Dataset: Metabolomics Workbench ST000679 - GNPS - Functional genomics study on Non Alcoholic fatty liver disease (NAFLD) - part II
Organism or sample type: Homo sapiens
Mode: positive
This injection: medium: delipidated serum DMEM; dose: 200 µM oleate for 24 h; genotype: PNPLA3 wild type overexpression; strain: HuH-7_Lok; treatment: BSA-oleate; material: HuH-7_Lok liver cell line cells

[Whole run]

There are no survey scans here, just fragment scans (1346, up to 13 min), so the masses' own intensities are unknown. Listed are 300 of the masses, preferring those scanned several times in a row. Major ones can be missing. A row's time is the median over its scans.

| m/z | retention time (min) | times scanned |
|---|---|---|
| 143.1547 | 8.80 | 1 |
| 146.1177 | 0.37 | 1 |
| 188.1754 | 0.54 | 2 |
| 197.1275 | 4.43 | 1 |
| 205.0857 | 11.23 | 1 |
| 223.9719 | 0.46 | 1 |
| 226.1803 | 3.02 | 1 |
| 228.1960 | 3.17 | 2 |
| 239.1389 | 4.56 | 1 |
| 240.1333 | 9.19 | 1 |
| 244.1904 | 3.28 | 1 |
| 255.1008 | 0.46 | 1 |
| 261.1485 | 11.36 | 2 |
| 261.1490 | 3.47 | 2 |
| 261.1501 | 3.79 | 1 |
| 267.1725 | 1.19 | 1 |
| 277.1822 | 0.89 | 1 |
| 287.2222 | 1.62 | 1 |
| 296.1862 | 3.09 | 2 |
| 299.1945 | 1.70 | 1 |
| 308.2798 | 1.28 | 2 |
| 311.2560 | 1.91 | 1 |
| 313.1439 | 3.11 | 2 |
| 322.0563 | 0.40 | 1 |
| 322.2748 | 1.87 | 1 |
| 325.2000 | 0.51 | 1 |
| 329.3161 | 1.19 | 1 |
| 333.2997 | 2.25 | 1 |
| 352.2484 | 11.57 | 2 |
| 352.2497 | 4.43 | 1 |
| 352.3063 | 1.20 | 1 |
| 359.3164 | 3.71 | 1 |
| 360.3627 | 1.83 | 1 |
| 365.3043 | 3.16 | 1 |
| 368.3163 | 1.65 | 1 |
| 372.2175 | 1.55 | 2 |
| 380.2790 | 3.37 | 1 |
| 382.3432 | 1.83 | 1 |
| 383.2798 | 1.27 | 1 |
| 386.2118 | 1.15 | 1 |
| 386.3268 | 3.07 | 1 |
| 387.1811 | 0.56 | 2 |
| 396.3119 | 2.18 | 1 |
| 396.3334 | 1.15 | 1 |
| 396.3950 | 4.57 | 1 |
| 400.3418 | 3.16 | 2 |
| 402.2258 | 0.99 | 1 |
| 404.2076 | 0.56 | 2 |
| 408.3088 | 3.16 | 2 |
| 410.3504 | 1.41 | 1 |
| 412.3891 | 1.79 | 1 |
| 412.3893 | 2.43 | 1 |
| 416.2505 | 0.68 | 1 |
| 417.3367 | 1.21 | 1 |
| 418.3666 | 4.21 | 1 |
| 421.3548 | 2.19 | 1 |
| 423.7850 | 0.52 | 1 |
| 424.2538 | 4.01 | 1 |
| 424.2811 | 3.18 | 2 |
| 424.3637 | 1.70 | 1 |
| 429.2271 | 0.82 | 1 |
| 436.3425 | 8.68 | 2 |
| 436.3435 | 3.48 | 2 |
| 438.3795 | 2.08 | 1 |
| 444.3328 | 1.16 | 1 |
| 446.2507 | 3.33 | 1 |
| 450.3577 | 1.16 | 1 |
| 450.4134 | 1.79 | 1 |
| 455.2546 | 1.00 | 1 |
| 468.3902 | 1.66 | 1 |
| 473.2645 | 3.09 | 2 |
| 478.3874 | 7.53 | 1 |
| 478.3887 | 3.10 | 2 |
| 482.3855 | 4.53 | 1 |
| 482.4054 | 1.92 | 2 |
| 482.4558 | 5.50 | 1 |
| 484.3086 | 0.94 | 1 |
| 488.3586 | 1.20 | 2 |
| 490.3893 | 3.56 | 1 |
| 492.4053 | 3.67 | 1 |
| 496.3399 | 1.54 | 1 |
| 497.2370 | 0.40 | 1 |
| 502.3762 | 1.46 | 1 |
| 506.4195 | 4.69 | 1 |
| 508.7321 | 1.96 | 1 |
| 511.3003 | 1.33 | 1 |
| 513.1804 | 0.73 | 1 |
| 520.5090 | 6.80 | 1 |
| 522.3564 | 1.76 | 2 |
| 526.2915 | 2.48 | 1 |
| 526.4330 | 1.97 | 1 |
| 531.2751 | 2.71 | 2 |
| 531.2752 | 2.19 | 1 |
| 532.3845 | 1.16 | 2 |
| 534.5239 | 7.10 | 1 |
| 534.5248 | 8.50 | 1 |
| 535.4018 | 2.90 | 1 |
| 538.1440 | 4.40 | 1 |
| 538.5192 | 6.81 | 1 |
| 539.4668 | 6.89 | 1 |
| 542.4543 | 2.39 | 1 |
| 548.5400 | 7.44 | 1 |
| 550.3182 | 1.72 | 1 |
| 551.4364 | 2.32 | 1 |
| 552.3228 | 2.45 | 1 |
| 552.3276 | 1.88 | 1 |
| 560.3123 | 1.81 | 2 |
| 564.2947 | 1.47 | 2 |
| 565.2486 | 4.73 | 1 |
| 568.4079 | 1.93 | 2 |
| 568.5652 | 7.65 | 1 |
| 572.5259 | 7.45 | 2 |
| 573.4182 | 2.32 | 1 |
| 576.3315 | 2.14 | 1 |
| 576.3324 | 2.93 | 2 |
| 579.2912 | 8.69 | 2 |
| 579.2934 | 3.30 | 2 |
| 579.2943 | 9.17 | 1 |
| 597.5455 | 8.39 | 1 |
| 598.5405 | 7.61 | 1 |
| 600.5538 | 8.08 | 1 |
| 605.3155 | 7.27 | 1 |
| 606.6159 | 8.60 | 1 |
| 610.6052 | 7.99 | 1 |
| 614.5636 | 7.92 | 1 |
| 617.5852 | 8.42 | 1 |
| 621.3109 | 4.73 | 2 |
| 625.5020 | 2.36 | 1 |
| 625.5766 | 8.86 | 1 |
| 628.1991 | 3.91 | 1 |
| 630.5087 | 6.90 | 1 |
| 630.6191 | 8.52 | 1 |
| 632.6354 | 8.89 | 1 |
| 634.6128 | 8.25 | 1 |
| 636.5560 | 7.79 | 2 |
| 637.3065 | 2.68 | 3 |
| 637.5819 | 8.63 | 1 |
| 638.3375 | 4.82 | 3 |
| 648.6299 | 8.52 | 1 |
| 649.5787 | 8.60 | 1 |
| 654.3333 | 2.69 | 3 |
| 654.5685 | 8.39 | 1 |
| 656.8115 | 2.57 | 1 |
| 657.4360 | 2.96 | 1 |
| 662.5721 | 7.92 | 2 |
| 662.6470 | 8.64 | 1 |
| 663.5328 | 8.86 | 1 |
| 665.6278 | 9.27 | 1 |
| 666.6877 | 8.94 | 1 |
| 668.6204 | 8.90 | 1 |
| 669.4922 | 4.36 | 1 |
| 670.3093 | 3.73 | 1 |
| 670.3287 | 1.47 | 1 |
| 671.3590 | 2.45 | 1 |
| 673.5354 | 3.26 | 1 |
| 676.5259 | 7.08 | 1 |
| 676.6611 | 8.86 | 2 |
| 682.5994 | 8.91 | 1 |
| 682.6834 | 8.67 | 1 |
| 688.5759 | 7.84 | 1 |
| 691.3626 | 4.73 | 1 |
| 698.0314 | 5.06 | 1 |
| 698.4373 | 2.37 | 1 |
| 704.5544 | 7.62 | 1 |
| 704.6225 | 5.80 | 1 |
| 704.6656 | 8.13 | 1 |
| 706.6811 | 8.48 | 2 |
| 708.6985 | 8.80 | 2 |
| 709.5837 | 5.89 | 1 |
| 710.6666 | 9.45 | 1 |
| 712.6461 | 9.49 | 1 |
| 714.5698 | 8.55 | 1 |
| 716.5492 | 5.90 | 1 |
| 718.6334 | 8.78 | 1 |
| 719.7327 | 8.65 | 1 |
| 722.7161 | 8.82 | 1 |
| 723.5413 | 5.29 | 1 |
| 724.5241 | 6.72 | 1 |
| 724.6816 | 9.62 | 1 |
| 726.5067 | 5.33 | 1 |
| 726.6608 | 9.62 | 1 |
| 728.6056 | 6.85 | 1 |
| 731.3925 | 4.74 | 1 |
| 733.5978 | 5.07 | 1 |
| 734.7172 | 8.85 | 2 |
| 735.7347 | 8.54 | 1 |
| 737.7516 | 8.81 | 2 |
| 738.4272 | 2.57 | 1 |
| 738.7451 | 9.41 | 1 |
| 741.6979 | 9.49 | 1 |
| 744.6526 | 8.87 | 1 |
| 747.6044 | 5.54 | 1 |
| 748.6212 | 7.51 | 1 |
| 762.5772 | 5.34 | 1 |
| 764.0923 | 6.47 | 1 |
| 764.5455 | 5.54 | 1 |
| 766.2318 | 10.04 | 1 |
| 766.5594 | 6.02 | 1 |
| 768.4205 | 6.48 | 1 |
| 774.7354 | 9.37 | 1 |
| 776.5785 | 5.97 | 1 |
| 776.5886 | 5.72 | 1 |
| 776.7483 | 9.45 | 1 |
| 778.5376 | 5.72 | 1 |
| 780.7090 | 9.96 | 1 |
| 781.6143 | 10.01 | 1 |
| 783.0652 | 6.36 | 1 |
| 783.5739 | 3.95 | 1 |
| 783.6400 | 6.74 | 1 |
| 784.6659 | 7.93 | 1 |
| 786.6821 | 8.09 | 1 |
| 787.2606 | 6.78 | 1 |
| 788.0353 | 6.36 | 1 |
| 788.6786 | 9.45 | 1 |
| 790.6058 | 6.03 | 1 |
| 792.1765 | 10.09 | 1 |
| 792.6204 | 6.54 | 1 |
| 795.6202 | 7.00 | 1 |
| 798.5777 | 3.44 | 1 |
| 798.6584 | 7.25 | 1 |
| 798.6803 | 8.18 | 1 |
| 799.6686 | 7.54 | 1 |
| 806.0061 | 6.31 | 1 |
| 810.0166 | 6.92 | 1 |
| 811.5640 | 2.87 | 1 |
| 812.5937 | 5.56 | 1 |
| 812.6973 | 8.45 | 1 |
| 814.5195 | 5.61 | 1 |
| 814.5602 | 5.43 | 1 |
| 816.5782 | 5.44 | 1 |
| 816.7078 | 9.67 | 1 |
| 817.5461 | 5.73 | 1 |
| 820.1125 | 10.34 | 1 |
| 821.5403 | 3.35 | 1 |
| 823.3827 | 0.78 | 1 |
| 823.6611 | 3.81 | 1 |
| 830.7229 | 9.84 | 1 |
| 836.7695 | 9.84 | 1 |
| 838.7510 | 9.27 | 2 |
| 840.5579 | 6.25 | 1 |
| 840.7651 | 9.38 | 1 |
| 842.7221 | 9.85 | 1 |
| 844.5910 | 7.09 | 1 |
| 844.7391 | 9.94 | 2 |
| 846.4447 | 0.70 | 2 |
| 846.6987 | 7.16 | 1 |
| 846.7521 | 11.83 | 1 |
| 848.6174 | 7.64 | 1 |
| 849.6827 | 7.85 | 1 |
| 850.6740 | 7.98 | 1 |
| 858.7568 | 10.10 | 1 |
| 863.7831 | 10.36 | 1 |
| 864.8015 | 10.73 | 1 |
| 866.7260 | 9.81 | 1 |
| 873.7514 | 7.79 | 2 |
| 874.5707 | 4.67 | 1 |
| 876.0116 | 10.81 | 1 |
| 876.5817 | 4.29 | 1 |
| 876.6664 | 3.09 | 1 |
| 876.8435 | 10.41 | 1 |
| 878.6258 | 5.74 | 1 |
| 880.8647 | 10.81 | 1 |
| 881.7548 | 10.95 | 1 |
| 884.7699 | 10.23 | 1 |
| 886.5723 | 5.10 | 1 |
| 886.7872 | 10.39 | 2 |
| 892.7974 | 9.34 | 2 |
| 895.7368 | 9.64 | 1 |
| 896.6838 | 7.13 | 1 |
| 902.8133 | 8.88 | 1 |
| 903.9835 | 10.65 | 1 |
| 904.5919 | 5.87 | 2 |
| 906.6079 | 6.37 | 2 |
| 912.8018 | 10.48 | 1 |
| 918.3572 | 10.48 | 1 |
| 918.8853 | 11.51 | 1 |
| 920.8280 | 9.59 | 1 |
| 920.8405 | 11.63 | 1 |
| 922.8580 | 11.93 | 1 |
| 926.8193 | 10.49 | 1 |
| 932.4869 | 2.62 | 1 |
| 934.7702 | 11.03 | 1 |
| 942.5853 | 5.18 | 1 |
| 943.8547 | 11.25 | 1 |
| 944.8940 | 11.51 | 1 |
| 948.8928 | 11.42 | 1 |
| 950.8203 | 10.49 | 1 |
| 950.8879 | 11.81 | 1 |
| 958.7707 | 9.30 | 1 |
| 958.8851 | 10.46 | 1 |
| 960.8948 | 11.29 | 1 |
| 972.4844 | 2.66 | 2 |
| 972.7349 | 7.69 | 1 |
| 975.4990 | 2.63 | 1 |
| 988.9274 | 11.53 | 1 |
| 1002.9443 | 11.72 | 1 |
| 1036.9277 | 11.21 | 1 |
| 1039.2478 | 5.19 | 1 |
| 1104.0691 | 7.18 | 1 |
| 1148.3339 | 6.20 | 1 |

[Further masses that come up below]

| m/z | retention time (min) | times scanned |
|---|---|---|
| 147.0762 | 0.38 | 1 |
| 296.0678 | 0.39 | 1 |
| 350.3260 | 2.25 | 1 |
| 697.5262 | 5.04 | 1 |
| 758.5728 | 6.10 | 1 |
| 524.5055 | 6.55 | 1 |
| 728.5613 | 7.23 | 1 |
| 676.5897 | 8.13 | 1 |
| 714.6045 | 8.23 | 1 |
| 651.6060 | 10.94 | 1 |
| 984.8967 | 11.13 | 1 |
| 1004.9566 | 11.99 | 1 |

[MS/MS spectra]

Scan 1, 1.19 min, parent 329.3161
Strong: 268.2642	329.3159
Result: [M+H]+ of C19H40N2O2; a weak lead is N,N-dimethyl-3-(tetradecanoylamino)propan-1-amine oxide, CCCCCCCCCCCCCC(=O)NCCC[N+](C)(C)[O-] or something close to it.

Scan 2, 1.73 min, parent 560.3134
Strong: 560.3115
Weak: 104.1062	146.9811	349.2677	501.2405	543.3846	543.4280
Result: Precursor loses C3H9N to 501.2405. Tentatively the lipid LPC 18:1 (C26H52NO7P, [M+K]+).

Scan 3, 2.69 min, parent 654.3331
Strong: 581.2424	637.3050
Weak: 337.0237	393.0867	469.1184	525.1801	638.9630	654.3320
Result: Precursor loses NH3 to 637.3050. Tentatively CC(C)(C)c1ccc(OP2(=O)OCC3(CO2)COP(=O)(Oc2ccc(C(C)(C)C)cc2C(C)(C)C)OC3)c(C(C)(C)C)c1 (C33H50O8P2, [M+NH4]+).
Candidates for C33H50O8P2 [M+NH4]+, with the chance of each: CC(C)(C)c1ccc(OP2(=O)OCC3(CO2)COP(=O)(Oc2ccc(C(C)(C)C)cc2C(C)(C)C)OC3)c(C(C)(C)C)c1 (63%) | other (37%)

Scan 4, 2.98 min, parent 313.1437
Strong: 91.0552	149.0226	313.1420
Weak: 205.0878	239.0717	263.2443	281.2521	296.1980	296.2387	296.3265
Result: [M+H]+ of C19H20O4; probably Benzyl butyl phthalate, CCCCOC(=O)c1ccccc1C(=O)OCc1ccccc1 or a near isomer. Likely class: Benzene and substituted derivatives. This scan alone may not settle the call.

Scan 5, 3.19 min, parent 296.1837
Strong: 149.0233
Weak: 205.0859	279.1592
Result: [M+NH4]+ of C16H22O4; probably Dibutyl phthalate, CCCCOC(=O)c1ccccc1C(=O)OCCCC or a near isomer. Likely class: Benzene and substituted derivatives.
Candidates for C16H22O4 [M+NH4]+, with the chance of each: Dibutyl phthalate, CCCCOC(=O)c1ccccc1C(=O)OCCCC (45%) | Diisobutyl phthalate, CC(C)COC(=O)c1ccccc1C(=O)OCC(C)C (3%) | other (52%)

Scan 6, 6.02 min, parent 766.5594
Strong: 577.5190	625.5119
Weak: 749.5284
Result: phosphatidylglycerol (or its isomer BMP); PG 34:1; C40H77O10P; [M+NH4]+. Only the total of carbons and double bonds is known.

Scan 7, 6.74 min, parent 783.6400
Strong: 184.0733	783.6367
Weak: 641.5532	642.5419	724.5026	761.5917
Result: SM 40:3;O2, C45H87N2O6P, [M+H]+; sphingomyelin by its class-specific fragments.

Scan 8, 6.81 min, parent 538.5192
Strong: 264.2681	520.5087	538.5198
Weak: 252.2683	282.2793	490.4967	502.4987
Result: Lipid: Cer 18:1;O2/16:0 (C34H67NO3, [M+H]+).

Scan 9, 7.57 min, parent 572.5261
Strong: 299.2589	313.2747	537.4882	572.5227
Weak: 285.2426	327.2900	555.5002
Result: Lipid: DG 15:0_16:0 (C34H66O5, [M+NH4]+). Branching and the place of the chain on the backbone are not determined.

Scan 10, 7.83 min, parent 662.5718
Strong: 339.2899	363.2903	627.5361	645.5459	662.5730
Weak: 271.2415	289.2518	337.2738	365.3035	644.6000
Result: Level 3: DG 18:1_20:3 | C41H72O5 | [M+NH4]+. Double-bond positions are not determined.

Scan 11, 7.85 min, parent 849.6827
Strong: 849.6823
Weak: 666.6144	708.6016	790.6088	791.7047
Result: [M+Na]+ of SM 43:2;O2, C48H95N2O6P.

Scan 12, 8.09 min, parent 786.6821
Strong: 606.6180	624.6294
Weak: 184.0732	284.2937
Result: [M+H]+ of HexCer 40:0;O2, C46H91NO8; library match, given at the level the spectrum supports.

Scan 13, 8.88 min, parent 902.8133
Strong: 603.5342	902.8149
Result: Level 3: TG 54:3 | C57H104O6 | [M+NH4]+.

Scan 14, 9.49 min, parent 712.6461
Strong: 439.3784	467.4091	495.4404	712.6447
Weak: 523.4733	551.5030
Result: Level 3: TG 40:0 | C43H82O6 | [M+NH4]+. Only the total of carbons and double bonds is known.

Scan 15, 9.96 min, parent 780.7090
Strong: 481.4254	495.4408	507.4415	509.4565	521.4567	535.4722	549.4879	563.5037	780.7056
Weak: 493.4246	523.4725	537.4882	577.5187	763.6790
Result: Level 3: TG 45:1 | C48H90O6 | [M+NH4]+. Only the total of carbons and double bonds is known.

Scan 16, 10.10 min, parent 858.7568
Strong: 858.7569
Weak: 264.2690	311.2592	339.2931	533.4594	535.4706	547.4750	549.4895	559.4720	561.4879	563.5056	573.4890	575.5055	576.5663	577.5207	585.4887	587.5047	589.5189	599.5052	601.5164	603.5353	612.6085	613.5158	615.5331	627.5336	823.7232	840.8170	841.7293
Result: Level 3: TG 51:4 | C54H96O6 | [M+NH4]+. Sum composition; the individual chains are not resolved.

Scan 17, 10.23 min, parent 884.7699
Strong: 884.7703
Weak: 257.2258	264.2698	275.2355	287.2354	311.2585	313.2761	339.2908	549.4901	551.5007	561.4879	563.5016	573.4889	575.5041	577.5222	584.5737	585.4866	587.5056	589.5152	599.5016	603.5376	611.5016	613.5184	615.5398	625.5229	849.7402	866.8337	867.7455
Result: [M+NH4]+ of TG 53:5, C56H98O6 (rule-based lipid annotation). Only the total of carbons and double bonds is known.

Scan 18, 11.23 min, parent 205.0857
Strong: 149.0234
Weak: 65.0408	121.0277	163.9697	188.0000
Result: Precursor loses C4H8 to 149.0234. [M+H-H2O]+ of C12H14O4; probably Monobutyl phthalate, CCCCOC(=O)c1ccccc1C(=O)O or a near isomer. Likely class: Benzene and substituted derivatives.
Candidates for C12H14O4 [M+H-H2O]+, with the chance of each: Monobutyl phthalate, CCCCOC(=O)c1ccccc1C(=O)O (39%) | other (61%)

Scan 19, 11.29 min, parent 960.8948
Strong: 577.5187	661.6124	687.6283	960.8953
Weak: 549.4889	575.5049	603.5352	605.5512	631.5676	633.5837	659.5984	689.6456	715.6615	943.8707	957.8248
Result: [M+NH4]+ of TG 58:2, C61H114O6 (rule-based lipid annotation).

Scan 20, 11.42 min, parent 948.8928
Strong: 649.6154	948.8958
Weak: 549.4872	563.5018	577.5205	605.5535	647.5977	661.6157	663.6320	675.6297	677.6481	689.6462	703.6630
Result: [M+NH4]+ of TG 57:1, C60H114O6 (rule-based lipid annotation). Sum composition; the individual chains are not resolved.

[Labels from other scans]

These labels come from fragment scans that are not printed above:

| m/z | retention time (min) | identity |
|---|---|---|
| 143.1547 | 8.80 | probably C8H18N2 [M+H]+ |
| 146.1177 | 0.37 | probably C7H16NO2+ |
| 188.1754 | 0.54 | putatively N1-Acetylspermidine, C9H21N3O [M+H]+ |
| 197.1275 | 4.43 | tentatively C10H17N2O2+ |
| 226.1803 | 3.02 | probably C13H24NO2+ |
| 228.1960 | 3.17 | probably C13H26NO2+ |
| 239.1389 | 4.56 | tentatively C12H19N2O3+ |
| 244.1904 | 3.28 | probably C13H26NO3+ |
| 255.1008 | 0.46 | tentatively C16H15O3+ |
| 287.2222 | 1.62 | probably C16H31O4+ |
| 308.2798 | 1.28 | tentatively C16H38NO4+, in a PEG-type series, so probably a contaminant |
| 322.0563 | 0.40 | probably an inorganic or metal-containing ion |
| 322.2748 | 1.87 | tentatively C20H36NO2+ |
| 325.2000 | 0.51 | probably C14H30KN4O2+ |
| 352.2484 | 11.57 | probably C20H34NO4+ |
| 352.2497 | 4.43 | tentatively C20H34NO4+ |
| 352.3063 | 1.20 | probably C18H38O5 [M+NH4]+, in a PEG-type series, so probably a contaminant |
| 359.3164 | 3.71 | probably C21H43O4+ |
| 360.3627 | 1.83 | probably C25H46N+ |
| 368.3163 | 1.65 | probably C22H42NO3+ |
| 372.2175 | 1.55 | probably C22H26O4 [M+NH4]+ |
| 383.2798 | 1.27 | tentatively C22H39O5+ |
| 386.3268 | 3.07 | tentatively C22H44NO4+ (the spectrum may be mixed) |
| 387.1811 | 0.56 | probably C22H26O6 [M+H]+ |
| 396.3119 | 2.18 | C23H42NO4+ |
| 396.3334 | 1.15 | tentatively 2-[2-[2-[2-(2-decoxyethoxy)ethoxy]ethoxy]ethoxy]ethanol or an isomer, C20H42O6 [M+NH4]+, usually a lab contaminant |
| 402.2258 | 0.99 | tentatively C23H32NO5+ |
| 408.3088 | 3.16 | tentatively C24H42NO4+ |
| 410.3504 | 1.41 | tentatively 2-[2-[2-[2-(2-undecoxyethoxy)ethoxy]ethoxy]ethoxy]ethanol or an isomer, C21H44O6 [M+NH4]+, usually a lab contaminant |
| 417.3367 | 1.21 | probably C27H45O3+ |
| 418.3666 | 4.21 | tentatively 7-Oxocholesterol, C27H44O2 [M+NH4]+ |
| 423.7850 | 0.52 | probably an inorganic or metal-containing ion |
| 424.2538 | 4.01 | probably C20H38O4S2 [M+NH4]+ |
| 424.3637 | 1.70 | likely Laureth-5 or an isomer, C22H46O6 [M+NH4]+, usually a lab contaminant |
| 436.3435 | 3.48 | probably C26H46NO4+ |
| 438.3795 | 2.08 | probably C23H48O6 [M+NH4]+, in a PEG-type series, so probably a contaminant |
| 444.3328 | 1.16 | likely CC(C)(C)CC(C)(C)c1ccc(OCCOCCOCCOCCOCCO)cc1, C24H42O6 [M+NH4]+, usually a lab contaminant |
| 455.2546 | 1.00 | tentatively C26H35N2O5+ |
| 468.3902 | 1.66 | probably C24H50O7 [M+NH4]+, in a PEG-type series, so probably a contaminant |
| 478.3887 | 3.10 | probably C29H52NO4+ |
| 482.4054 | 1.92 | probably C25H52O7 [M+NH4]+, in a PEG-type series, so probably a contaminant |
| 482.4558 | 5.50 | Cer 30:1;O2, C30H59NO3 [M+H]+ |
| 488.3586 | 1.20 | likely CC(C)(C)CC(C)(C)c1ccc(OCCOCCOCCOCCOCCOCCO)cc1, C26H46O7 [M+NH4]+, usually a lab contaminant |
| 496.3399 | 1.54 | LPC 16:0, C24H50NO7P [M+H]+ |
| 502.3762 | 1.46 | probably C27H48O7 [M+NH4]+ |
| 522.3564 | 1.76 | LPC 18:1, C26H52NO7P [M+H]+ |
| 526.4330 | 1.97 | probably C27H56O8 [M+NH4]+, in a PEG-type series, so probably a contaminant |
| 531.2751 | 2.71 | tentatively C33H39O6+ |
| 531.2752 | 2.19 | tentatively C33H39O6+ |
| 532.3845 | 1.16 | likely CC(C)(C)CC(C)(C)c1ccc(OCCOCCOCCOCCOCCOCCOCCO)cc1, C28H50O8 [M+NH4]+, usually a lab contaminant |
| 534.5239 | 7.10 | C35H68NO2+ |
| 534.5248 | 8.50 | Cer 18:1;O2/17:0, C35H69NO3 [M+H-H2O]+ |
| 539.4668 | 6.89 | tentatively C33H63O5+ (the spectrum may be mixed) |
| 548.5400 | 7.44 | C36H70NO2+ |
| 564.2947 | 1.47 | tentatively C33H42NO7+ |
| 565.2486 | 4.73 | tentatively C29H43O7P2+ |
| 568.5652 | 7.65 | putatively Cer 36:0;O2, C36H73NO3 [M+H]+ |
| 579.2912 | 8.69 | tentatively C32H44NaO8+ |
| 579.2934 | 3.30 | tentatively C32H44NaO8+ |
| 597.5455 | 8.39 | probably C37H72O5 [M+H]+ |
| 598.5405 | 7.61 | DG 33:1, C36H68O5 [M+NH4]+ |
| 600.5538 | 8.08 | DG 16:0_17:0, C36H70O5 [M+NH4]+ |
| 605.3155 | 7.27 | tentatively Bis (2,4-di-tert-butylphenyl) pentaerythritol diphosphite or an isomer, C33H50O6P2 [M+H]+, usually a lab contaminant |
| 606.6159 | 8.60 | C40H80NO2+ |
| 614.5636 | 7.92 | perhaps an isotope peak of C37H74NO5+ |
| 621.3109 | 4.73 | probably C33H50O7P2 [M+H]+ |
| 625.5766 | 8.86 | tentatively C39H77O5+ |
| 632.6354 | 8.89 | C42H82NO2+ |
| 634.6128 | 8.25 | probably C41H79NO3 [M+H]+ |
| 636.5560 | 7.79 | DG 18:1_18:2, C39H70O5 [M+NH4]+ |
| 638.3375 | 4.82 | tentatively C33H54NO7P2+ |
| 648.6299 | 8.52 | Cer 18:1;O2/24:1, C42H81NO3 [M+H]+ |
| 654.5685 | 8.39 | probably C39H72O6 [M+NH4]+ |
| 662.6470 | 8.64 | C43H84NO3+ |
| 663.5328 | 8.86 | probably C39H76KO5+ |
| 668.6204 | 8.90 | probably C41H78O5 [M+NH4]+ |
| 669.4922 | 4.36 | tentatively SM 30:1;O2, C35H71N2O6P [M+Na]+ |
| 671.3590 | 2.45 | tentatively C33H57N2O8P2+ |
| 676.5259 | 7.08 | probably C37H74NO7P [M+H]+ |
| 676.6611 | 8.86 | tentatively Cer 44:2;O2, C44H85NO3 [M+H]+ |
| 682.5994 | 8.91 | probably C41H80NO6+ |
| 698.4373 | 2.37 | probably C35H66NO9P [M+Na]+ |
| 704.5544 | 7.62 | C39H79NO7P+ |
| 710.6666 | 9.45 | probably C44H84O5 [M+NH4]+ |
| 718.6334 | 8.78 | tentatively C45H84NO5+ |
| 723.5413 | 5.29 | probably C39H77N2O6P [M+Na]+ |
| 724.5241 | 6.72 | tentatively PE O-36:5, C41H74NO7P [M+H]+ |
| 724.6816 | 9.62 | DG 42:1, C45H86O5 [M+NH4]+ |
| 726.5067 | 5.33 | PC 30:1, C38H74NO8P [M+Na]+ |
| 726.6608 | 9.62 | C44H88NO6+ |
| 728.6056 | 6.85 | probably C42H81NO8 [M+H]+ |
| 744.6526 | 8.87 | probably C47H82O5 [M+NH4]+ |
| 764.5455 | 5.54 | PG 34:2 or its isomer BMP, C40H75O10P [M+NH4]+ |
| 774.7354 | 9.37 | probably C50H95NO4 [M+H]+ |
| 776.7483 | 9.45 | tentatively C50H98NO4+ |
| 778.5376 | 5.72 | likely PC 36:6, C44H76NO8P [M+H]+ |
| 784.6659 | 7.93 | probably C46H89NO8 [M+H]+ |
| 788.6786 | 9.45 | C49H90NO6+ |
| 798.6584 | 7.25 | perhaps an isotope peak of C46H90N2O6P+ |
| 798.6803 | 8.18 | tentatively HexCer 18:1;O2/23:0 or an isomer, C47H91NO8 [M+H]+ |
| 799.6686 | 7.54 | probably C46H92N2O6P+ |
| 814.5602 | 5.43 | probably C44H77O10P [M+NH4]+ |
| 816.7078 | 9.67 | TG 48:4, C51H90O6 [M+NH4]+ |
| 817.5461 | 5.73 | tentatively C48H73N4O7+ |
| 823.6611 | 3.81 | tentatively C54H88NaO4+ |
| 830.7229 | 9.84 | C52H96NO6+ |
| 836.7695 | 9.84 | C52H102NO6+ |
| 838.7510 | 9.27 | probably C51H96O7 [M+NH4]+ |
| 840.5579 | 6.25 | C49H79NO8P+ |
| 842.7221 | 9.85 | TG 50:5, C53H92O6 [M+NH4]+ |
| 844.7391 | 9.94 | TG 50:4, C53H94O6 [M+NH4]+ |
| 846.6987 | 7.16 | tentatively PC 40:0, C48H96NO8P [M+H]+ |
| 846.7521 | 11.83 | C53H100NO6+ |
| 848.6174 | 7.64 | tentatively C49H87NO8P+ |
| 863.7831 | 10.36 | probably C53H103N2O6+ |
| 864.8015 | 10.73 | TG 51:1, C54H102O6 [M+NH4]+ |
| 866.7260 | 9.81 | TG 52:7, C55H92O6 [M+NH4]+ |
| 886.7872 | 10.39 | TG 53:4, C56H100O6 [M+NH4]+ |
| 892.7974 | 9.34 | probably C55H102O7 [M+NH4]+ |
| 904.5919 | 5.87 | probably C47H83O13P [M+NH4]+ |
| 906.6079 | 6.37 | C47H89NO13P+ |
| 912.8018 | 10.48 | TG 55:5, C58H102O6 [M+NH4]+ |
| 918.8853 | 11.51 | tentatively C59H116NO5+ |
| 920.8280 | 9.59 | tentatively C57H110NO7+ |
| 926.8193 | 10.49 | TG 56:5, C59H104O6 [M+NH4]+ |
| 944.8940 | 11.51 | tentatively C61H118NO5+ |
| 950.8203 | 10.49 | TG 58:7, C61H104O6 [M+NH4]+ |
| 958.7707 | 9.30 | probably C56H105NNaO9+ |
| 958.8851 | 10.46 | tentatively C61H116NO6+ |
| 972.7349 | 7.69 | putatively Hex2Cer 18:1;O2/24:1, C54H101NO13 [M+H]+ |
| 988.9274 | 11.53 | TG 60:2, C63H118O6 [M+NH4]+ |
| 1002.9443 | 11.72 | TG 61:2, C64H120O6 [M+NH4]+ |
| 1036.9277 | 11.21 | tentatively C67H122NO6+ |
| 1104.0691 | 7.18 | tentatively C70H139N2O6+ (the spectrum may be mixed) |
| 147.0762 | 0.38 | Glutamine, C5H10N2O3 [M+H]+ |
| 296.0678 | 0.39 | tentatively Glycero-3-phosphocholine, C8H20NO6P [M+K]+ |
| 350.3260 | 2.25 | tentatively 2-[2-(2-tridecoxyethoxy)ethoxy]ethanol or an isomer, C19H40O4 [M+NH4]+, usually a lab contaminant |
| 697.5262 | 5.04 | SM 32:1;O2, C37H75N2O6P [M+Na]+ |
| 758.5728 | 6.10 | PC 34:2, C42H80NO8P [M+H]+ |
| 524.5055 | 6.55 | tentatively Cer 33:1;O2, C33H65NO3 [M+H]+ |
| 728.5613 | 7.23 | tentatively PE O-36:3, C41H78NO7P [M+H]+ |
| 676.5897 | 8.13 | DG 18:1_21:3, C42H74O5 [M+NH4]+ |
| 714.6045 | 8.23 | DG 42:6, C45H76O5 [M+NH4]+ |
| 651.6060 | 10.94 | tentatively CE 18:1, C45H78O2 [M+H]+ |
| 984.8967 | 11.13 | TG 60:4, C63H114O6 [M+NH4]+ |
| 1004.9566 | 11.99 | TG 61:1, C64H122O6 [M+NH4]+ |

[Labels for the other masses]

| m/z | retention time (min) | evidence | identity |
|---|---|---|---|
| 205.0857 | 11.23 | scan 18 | likely Monobutyl phthalate or an isomer, C12H14O4 [M+H-H2O]+, usually a lab contaminant |
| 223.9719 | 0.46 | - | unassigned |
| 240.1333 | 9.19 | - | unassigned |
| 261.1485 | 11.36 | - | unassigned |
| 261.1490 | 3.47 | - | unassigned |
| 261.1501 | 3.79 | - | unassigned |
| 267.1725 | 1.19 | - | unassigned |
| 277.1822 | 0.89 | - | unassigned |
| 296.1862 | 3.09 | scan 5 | likely Dibutyl phthalate or an isomer, C16H22O4 [M+NH4]+, usually a lab contaminant |
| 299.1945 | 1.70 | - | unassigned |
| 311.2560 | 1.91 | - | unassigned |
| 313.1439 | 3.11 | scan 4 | likely Benzyl butyl phthalate or an isomer, C19H20O4 [M+H]+, usually a lab contaminant |
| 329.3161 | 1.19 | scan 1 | tentatively N,N-dimethyl-3-(tetradecanoylamino)propan-1-amine oxide or an isomer, C19H40N2O2 [M+H]+, usually a lab contaminant |
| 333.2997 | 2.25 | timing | probably [M+H]+ of the molecule that gives 350.3260 (tentatively 2-[2-(2-tridecoxyethoxy)ethoxy]ethanol or an isomer), usually a lab contaminant |
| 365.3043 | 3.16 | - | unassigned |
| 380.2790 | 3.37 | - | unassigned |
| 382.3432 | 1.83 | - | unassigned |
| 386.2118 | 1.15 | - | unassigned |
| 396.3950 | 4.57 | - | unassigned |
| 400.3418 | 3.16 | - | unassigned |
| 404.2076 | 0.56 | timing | probably [M+NH4]+ of the molecule that gives 387.1811 (C22H26O6) |
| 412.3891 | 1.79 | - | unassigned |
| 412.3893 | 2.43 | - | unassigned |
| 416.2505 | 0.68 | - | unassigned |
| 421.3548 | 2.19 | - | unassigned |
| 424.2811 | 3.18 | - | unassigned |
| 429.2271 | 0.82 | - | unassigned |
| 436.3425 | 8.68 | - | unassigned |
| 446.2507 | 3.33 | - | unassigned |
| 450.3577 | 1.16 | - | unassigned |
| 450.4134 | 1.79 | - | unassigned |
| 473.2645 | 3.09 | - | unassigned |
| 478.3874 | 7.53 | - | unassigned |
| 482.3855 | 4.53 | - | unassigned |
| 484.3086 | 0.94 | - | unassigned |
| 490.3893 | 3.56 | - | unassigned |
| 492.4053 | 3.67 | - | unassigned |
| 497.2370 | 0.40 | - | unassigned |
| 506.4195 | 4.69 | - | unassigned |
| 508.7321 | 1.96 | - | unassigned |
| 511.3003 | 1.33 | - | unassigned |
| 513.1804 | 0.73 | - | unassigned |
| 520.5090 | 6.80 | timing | probably [M+H-H2O]+ of the molecule that gives 538.5192 (Cer 18:1;O2/16:0) |
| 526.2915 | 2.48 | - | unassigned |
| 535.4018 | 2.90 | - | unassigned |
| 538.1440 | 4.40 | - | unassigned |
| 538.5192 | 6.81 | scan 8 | Cer 18:1;O2/16:0, C34H67NO3 [M+H]+ |
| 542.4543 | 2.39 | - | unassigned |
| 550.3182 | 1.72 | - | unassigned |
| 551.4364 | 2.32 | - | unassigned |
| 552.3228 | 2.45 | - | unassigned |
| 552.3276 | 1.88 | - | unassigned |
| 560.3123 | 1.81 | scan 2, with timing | probably [M+K]+ of the molecule that gives 522.3564 (LPC 18:1) |
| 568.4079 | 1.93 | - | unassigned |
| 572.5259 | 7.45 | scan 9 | DG 15:0_16:0, C34H66O5 [M+NH4]+ |
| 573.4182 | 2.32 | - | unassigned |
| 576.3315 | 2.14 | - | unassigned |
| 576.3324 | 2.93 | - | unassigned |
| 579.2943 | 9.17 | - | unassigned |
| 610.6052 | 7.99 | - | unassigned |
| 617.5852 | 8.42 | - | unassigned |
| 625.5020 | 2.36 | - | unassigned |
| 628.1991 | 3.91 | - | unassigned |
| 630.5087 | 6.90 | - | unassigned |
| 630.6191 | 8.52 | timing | probably [M+H-H2O]+ of the molecule that gives 648.6299 (Cer 18:1;O2/24:1) |
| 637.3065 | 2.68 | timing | probably [M+H]+ of the molecule that gives 654.3333 (C33H50O8P2), usually a lab contaminant |
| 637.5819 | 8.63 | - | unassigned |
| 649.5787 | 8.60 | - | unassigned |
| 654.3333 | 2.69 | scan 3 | tentatively CC(C)(C)c1ccc(OP2(=O)OCC3(CO2)COP(=O)(Oc2ccc(C(C)(C)C)cc2C(C)(C)C)OC3)c(C(C)(C)C)c1, C33H50O8P2 [M+NH4]+, usually a lab contaminant |
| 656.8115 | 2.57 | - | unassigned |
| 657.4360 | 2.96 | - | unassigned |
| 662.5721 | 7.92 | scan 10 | DG 18:1_20:3, C41H72O5 [M+NH4]+ |
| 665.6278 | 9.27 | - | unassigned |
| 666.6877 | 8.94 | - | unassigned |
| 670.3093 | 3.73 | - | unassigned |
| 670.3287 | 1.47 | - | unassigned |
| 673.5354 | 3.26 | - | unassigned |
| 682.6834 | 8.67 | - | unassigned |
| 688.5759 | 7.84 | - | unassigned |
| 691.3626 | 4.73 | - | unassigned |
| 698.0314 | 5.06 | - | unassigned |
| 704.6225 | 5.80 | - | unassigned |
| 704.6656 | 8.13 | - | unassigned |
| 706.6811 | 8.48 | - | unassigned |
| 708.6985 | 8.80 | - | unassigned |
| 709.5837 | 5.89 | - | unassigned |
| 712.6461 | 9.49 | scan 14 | TG 40:0, C43H82O6 [M+NH4]+ |
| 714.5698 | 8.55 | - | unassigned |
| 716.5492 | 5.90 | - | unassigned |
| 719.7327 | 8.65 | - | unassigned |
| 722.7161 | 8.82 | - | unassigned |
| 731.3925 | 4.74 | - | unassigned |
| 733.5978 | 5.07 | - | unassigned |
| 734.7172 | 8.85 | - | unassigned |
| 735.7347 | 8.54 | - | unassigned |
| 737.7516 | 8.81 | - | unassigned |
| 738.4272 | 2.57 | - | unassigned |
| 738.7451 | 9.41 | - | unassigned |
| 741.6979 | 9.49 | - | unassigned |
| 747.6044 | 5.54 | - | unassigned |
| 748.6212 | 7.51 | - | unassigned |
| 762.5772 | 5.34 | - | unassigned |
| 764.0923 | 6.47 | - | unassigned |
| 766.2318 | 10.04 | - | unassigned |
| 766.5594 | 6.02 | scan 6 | PG 34:1 or its isomer BMP, C40H77O10P [M+NH4]+ |
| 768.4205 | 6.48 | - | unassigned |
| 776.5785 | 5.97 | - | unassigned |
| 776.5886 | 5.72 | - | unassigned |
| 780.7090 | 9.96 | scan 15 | TG 45:1, C48H90O6 [M+NH4]+ |
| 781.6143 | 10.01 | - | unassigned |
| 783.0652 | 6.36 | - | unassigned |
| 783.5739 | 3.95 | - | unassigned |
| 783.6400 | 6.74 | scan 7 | SM 40:3;O2, C45H87N2O6P [M+H]+ |
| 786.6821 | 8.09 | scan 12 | putatively HexCer 40:0;O2, C46H91NO8 [M+H]+ |
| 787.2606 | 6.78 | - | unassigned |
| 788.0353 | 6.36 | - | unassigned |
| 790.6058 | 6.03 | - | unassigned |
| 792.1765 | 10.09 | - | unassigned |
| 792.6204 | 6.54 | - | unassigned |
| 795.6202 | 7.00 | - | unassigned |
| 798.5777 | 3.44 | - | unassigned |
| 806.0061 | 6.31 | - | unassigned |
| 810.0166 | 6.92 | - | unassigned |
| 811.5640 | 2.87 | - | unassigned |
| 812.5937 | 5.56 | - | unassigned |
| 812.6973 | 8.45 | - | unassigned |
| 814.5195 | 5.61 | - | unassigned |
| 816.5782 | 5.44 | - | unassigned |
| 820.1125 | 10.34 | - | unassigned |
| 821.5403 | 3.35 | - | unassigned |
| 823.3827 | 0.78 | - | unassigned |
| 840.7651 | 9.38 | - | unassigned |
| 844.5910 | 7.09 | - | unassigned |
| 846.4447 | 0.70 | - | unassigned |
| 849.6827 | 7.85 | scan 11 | SM 43:2;O2, C48H95N2O6P [M+Na]+ |
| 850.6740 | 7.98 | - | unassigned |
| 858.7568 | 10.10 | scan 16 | TG 51:4, C54H96O6 [M+NH4]+ |
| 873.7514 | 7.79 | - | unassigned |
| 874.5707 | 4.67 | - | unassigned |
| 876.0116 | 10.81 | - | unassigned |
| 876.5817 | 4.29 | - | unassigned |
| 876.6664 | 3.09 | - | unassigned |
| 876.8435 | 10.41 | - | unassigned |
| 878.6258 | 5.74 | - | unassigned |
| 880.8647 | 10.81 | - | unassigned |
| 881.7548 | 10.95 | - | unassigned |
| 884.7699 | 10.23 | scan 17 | TG 53:5, C56H98O6 [M+NH4]+ |
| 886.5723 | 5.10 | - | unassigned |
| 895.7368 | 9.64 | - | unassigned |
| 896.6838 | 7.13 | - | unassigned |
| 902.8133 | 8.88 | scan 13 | TG 54:3, C57H104O6 [M+NH4]+ |
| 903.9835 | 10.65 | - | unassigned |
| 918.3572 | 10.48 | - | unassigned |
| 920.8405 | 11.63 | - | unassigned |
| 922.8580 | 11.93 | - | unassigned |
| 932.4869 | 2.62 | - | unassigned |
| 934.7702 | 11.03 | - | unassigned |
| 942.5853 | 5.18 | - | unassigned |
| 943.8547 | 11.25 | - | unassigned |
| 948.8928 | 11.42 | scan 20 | TG 57:1, C60H114O6 [M+NH4]+ |
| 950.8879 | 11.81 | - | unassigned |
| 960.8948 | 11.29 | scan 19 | TG 58:2, C61H114O6 [M+NH4]+ |
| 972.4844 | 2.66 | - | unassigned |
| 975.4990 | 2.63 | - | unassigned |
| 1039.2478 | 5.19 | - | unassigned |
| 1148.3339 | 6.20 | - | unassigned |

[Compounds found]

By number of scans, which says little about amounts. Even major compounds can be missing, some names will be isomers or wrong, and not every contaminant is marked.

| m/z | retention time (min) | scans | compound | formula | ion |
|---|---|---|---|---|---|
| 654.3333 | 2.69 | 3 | tentatively CC(C)(C)c1ccc(OP2(=O)OCC3(CO2)COP(=O)(Oc2ccc(C(C)(C)C)cc2C(C)(C)C)OC3)c(C(C)(C)C)c1, usually a lab contaminant | C33H50O8P2 | [M+NH4]+ |
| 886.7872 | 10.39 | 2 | TG 53:4 | C56H100O6 | [M+NH4]+ |
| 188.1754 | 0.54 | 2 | putatively N1-Acetylspermidine | C9H21N3O | [M+H]+ |
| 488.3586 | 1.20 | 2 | likely CC(C)(C)CC(C)(C)c1ccc(OCCOCCOCCOCCOCCOCCO)cc1, usually a lab contaminant | C26H46O7 | [M+NH4]+ |
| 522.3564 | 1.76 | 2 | LPC 18:1 | C26H52NO7P | [M+H]+ |
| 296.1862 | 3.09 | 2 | likely Dibutyl phthalate or an isomer, usually a lab contaminant | C16H22O4 | [M+NH4]+ |
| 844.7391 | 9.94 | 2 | TG 50:4 | C53H94O6 | [M+NH4]+ |
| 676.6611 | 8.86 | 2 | tentatively Cer 44:2;O2 | C44H85NO3 | [M+H]+ |
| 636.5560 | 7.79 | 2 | DG 18:1_18:2 | C39H70O5 | [M+NH4]+ |
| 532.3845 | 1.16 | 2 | likely CC(C)(C)CC(C)(C)c1ccc(OCCOCCOCCOCCOCCOCCOCCO)cc1, usually a lab contaminant | C28H50O8 | [M+NH4]+ |
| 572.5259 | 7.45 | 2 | DG 15:0_16:0 | C34H66O5 | [M+NH4]+ |
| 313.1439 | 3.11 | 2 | likely Benzyl butyl phthalate or an isomer, usually a lab contaminant | C19H20O4 | [M+H]+ |
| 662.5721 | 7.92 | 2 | DG 18:1_20:3 | C41H72O5 | [M+NH4]+ |
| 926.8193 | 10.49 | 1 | TG 56:5 | C59H104O6 | [M+NH4]+ |
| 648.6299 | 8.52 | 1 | Cer 18:1;O2/24:1 | C42H81NO3 | [M+H]+ |
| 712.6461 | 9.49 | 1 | TG 40:0 | C43H82O6 | [M+NH4]+ |
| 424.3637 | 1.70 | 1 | likely Laureth-5 or an isomer, usually a lab contaminant | C22H46O6 | [M+NH4]+ |
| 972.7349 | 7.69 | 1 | putatively Hex2Cer 18:1;O2/24:1 | C54H101NO13 | [M+H]+ |
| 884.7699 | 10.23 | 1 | TG 53:5 | C56H98O6 | [M+NH4]+ |
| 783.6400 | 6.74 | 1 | SM 40:3;O2 | C45H87N2O6P | [M+H]+ |
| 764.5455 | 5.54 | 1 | PG 34:2 or its isomer BMP | C40H75O10P | [M+NH4]+ |
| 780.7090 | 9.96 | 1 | TG 45:1 | C48H90O6 | [M+NH4]+ |
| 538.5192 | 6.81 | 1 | Cer 18:1;O2/16:0 | C34H67NO3 | [M+H]+ |
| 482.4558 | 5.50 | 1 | Cer 30:1;O2 | C30H59NO3 | [M+H]+ |
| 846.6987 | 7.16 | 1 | tentatively PC 40:0 | C48H96NO8P | [M+H]+ |
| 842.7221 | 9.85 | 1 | TG 50:5 | C53H92O6 | [M+NH4]+ |
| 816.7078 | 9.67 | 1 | TG 48:4 | C51H90O6 | [M+NH4]+ |
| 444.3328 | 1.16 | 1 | likely CC(C)(C)CC(C)(C)c1ccc(OCCOCCOCCOCCOCCO)cc1, usually a lab contaminant | C24H42O6 | [M+NH4]+ |
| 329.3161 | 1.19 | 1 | tentatively N,N-dimethyl-3-(tetradecanoylamino)propan-1-amine oxide or an isomer, usually a lab contaminant | C19H40N2O2 | [M+H]+ |
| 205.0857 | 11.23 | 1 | likely Monobutyl phthalate or an isomer, usually a lab contaminant | C12H14O4 | [M+H-H2O]+ |
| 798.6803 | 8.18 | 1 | tentatively HexCer 18:1;O2/23:0 or an isomer | C47H91NO8 | [M+H]+ |
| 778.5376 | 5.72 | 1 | likely PC 36:6 | C44H76NO8P | [M+H]+ |
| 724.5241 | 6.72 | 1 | tentatively PE O-36:5 | C41H74NO7P | [M+H]+ |
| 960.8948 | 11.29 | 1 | TG 58:2 | C61H114O6 | [M+NH4]+ |
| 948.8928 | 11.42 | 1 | TG 57:1 | C60H114O6 | [M+NH4]+ |
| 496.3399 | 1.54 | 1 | LPC 16:0 | C24H50NO7P | [M+H]+ |
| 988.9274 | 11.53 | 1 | TG 60:2 | C63H118O6 | [M+NH4]+ |
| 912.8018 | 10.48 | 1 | TG 55:5 | C58H102O6 | [M+NH4]+ |
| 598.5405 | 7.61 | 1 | DG 33:1 | C36H68O5 | [M+NH4]+ |
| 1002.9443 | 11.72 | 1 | TG 61:2 | C64H120O6 | [M+NH4]+ |
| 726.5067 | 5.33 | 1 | PC 30:1 | C38H74NO8P | [M+Na]+ |
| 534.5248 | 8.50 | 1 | Cer 18:1;O2/17:0 | C35H69NO3 | [M+H-H2O]+ |
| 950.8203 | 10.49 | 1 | TG 58:7 | C61H104O6 | [M+NH4]+ |
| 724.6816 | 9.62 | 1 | DG 42:1 | C45H86O5 | [M+NH4]+ |
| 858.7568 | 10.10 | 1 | TG 51:4 | C54H96O6 | [M+NH4]+ |
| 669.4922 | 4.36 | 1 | tentatively SM 30:1;O2 | C35H71N2O6P | [M+Na]+ |
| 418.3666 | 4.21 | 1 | tentatively 7-Oxocholesterol | C27H44O2 | [M+NH4]+ |
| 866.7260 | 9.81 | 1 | TG 52:7 | C55H92O6 | [M+NH4]+ |
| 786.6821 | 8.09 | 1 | putatively HexCer 40:0;O2 | C46H91NO8 | [M+H]+ |
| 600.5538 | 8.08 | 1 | DG 16:0_17:0 | C36H70O5 | [M+NH4]+ |
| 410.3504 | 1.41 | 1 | tentatively 2-[2-[2-[2-(2-undecoxyethoxy)ethoxy]ethoxy]ethoxy]ethanol or an isomer, usually a lab contaminant | C21H44O6 | [M+NH4]+ |
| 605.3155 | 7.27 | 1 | tentatively Bis (2,4-di-tert-butylphenyl) pentaerythritol diphosphite or an isomer, usually a lab contaminant | C33H50O6P2 | [M+H]+ |
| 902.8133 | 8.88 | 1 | TG 54:3 | C57H104O6 | [M+NH4]+ |
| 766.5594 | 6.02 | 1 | PG 34:1 or its isomer BMP | C40H77O10P | [M+NH4]+ |
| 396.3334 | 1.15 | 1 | tentatively 2-[2-[2-[2-(2-decoxyethoxy)ethoxy]ethoxy]ethoxy]ethanol or an isomer, usually a lab contaminant | C20H42O6 | [M+NH4]+ |
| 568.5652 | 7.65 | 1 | putatively Cer 36:0;O2 | C36H73NO3 | [M+H]+ |
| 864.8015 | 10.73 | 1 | TG 51:1 | C54H102O6 | [M+NH4]+ |
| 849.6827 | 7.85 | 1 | SM 43:2;O2 | C48H95N2O6P | [M+Na]+ |
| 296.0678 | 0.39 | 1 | tentatively Glycero-3-phosphocholine | C8H20NO6P | [M+K]+ |
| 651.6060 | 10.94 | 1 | tentatively CE 18:1 | C45H78O2 | [M+H]+ |
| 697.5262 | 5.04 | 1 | SM 32:1;O2 | C37H75N2O6P | [M+Na]+ |
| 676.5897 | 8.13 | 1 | DG 18:1_21:3 | C42H74O5 | [M+NH4]+ |
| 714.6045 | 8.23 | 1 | DG 42:6 | C45H76O5 | [M+NH4]+ |
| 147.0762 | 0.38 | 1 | Glutamine | C5H10N2O3 | [M+H]+ |
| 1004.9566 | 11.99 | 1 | TG 61:1 | C64H122O6 | [M+NH4]+ |
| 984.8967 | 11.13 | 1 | TG 60:4 | C63H114O6 | [M+NH4]+ |
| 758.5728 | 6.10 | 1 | PC 34:2 | C42H80NO8P | [M+H]+ |
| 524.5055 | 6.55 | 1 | tentatively Cer 33:1;O2 | C33H65NO3 | [M+H]+ |
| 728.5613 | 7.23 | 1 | tentatively PE O-36:3 | C41H78NO7P | [M+H]+ |
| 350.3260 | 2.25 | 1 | tentatively 2-[2-(2-tridecoxyethoxy)ethoxy]ethanol or an isomer, usually a lab contaminant | C19H40O4 | [M+NH4]+ |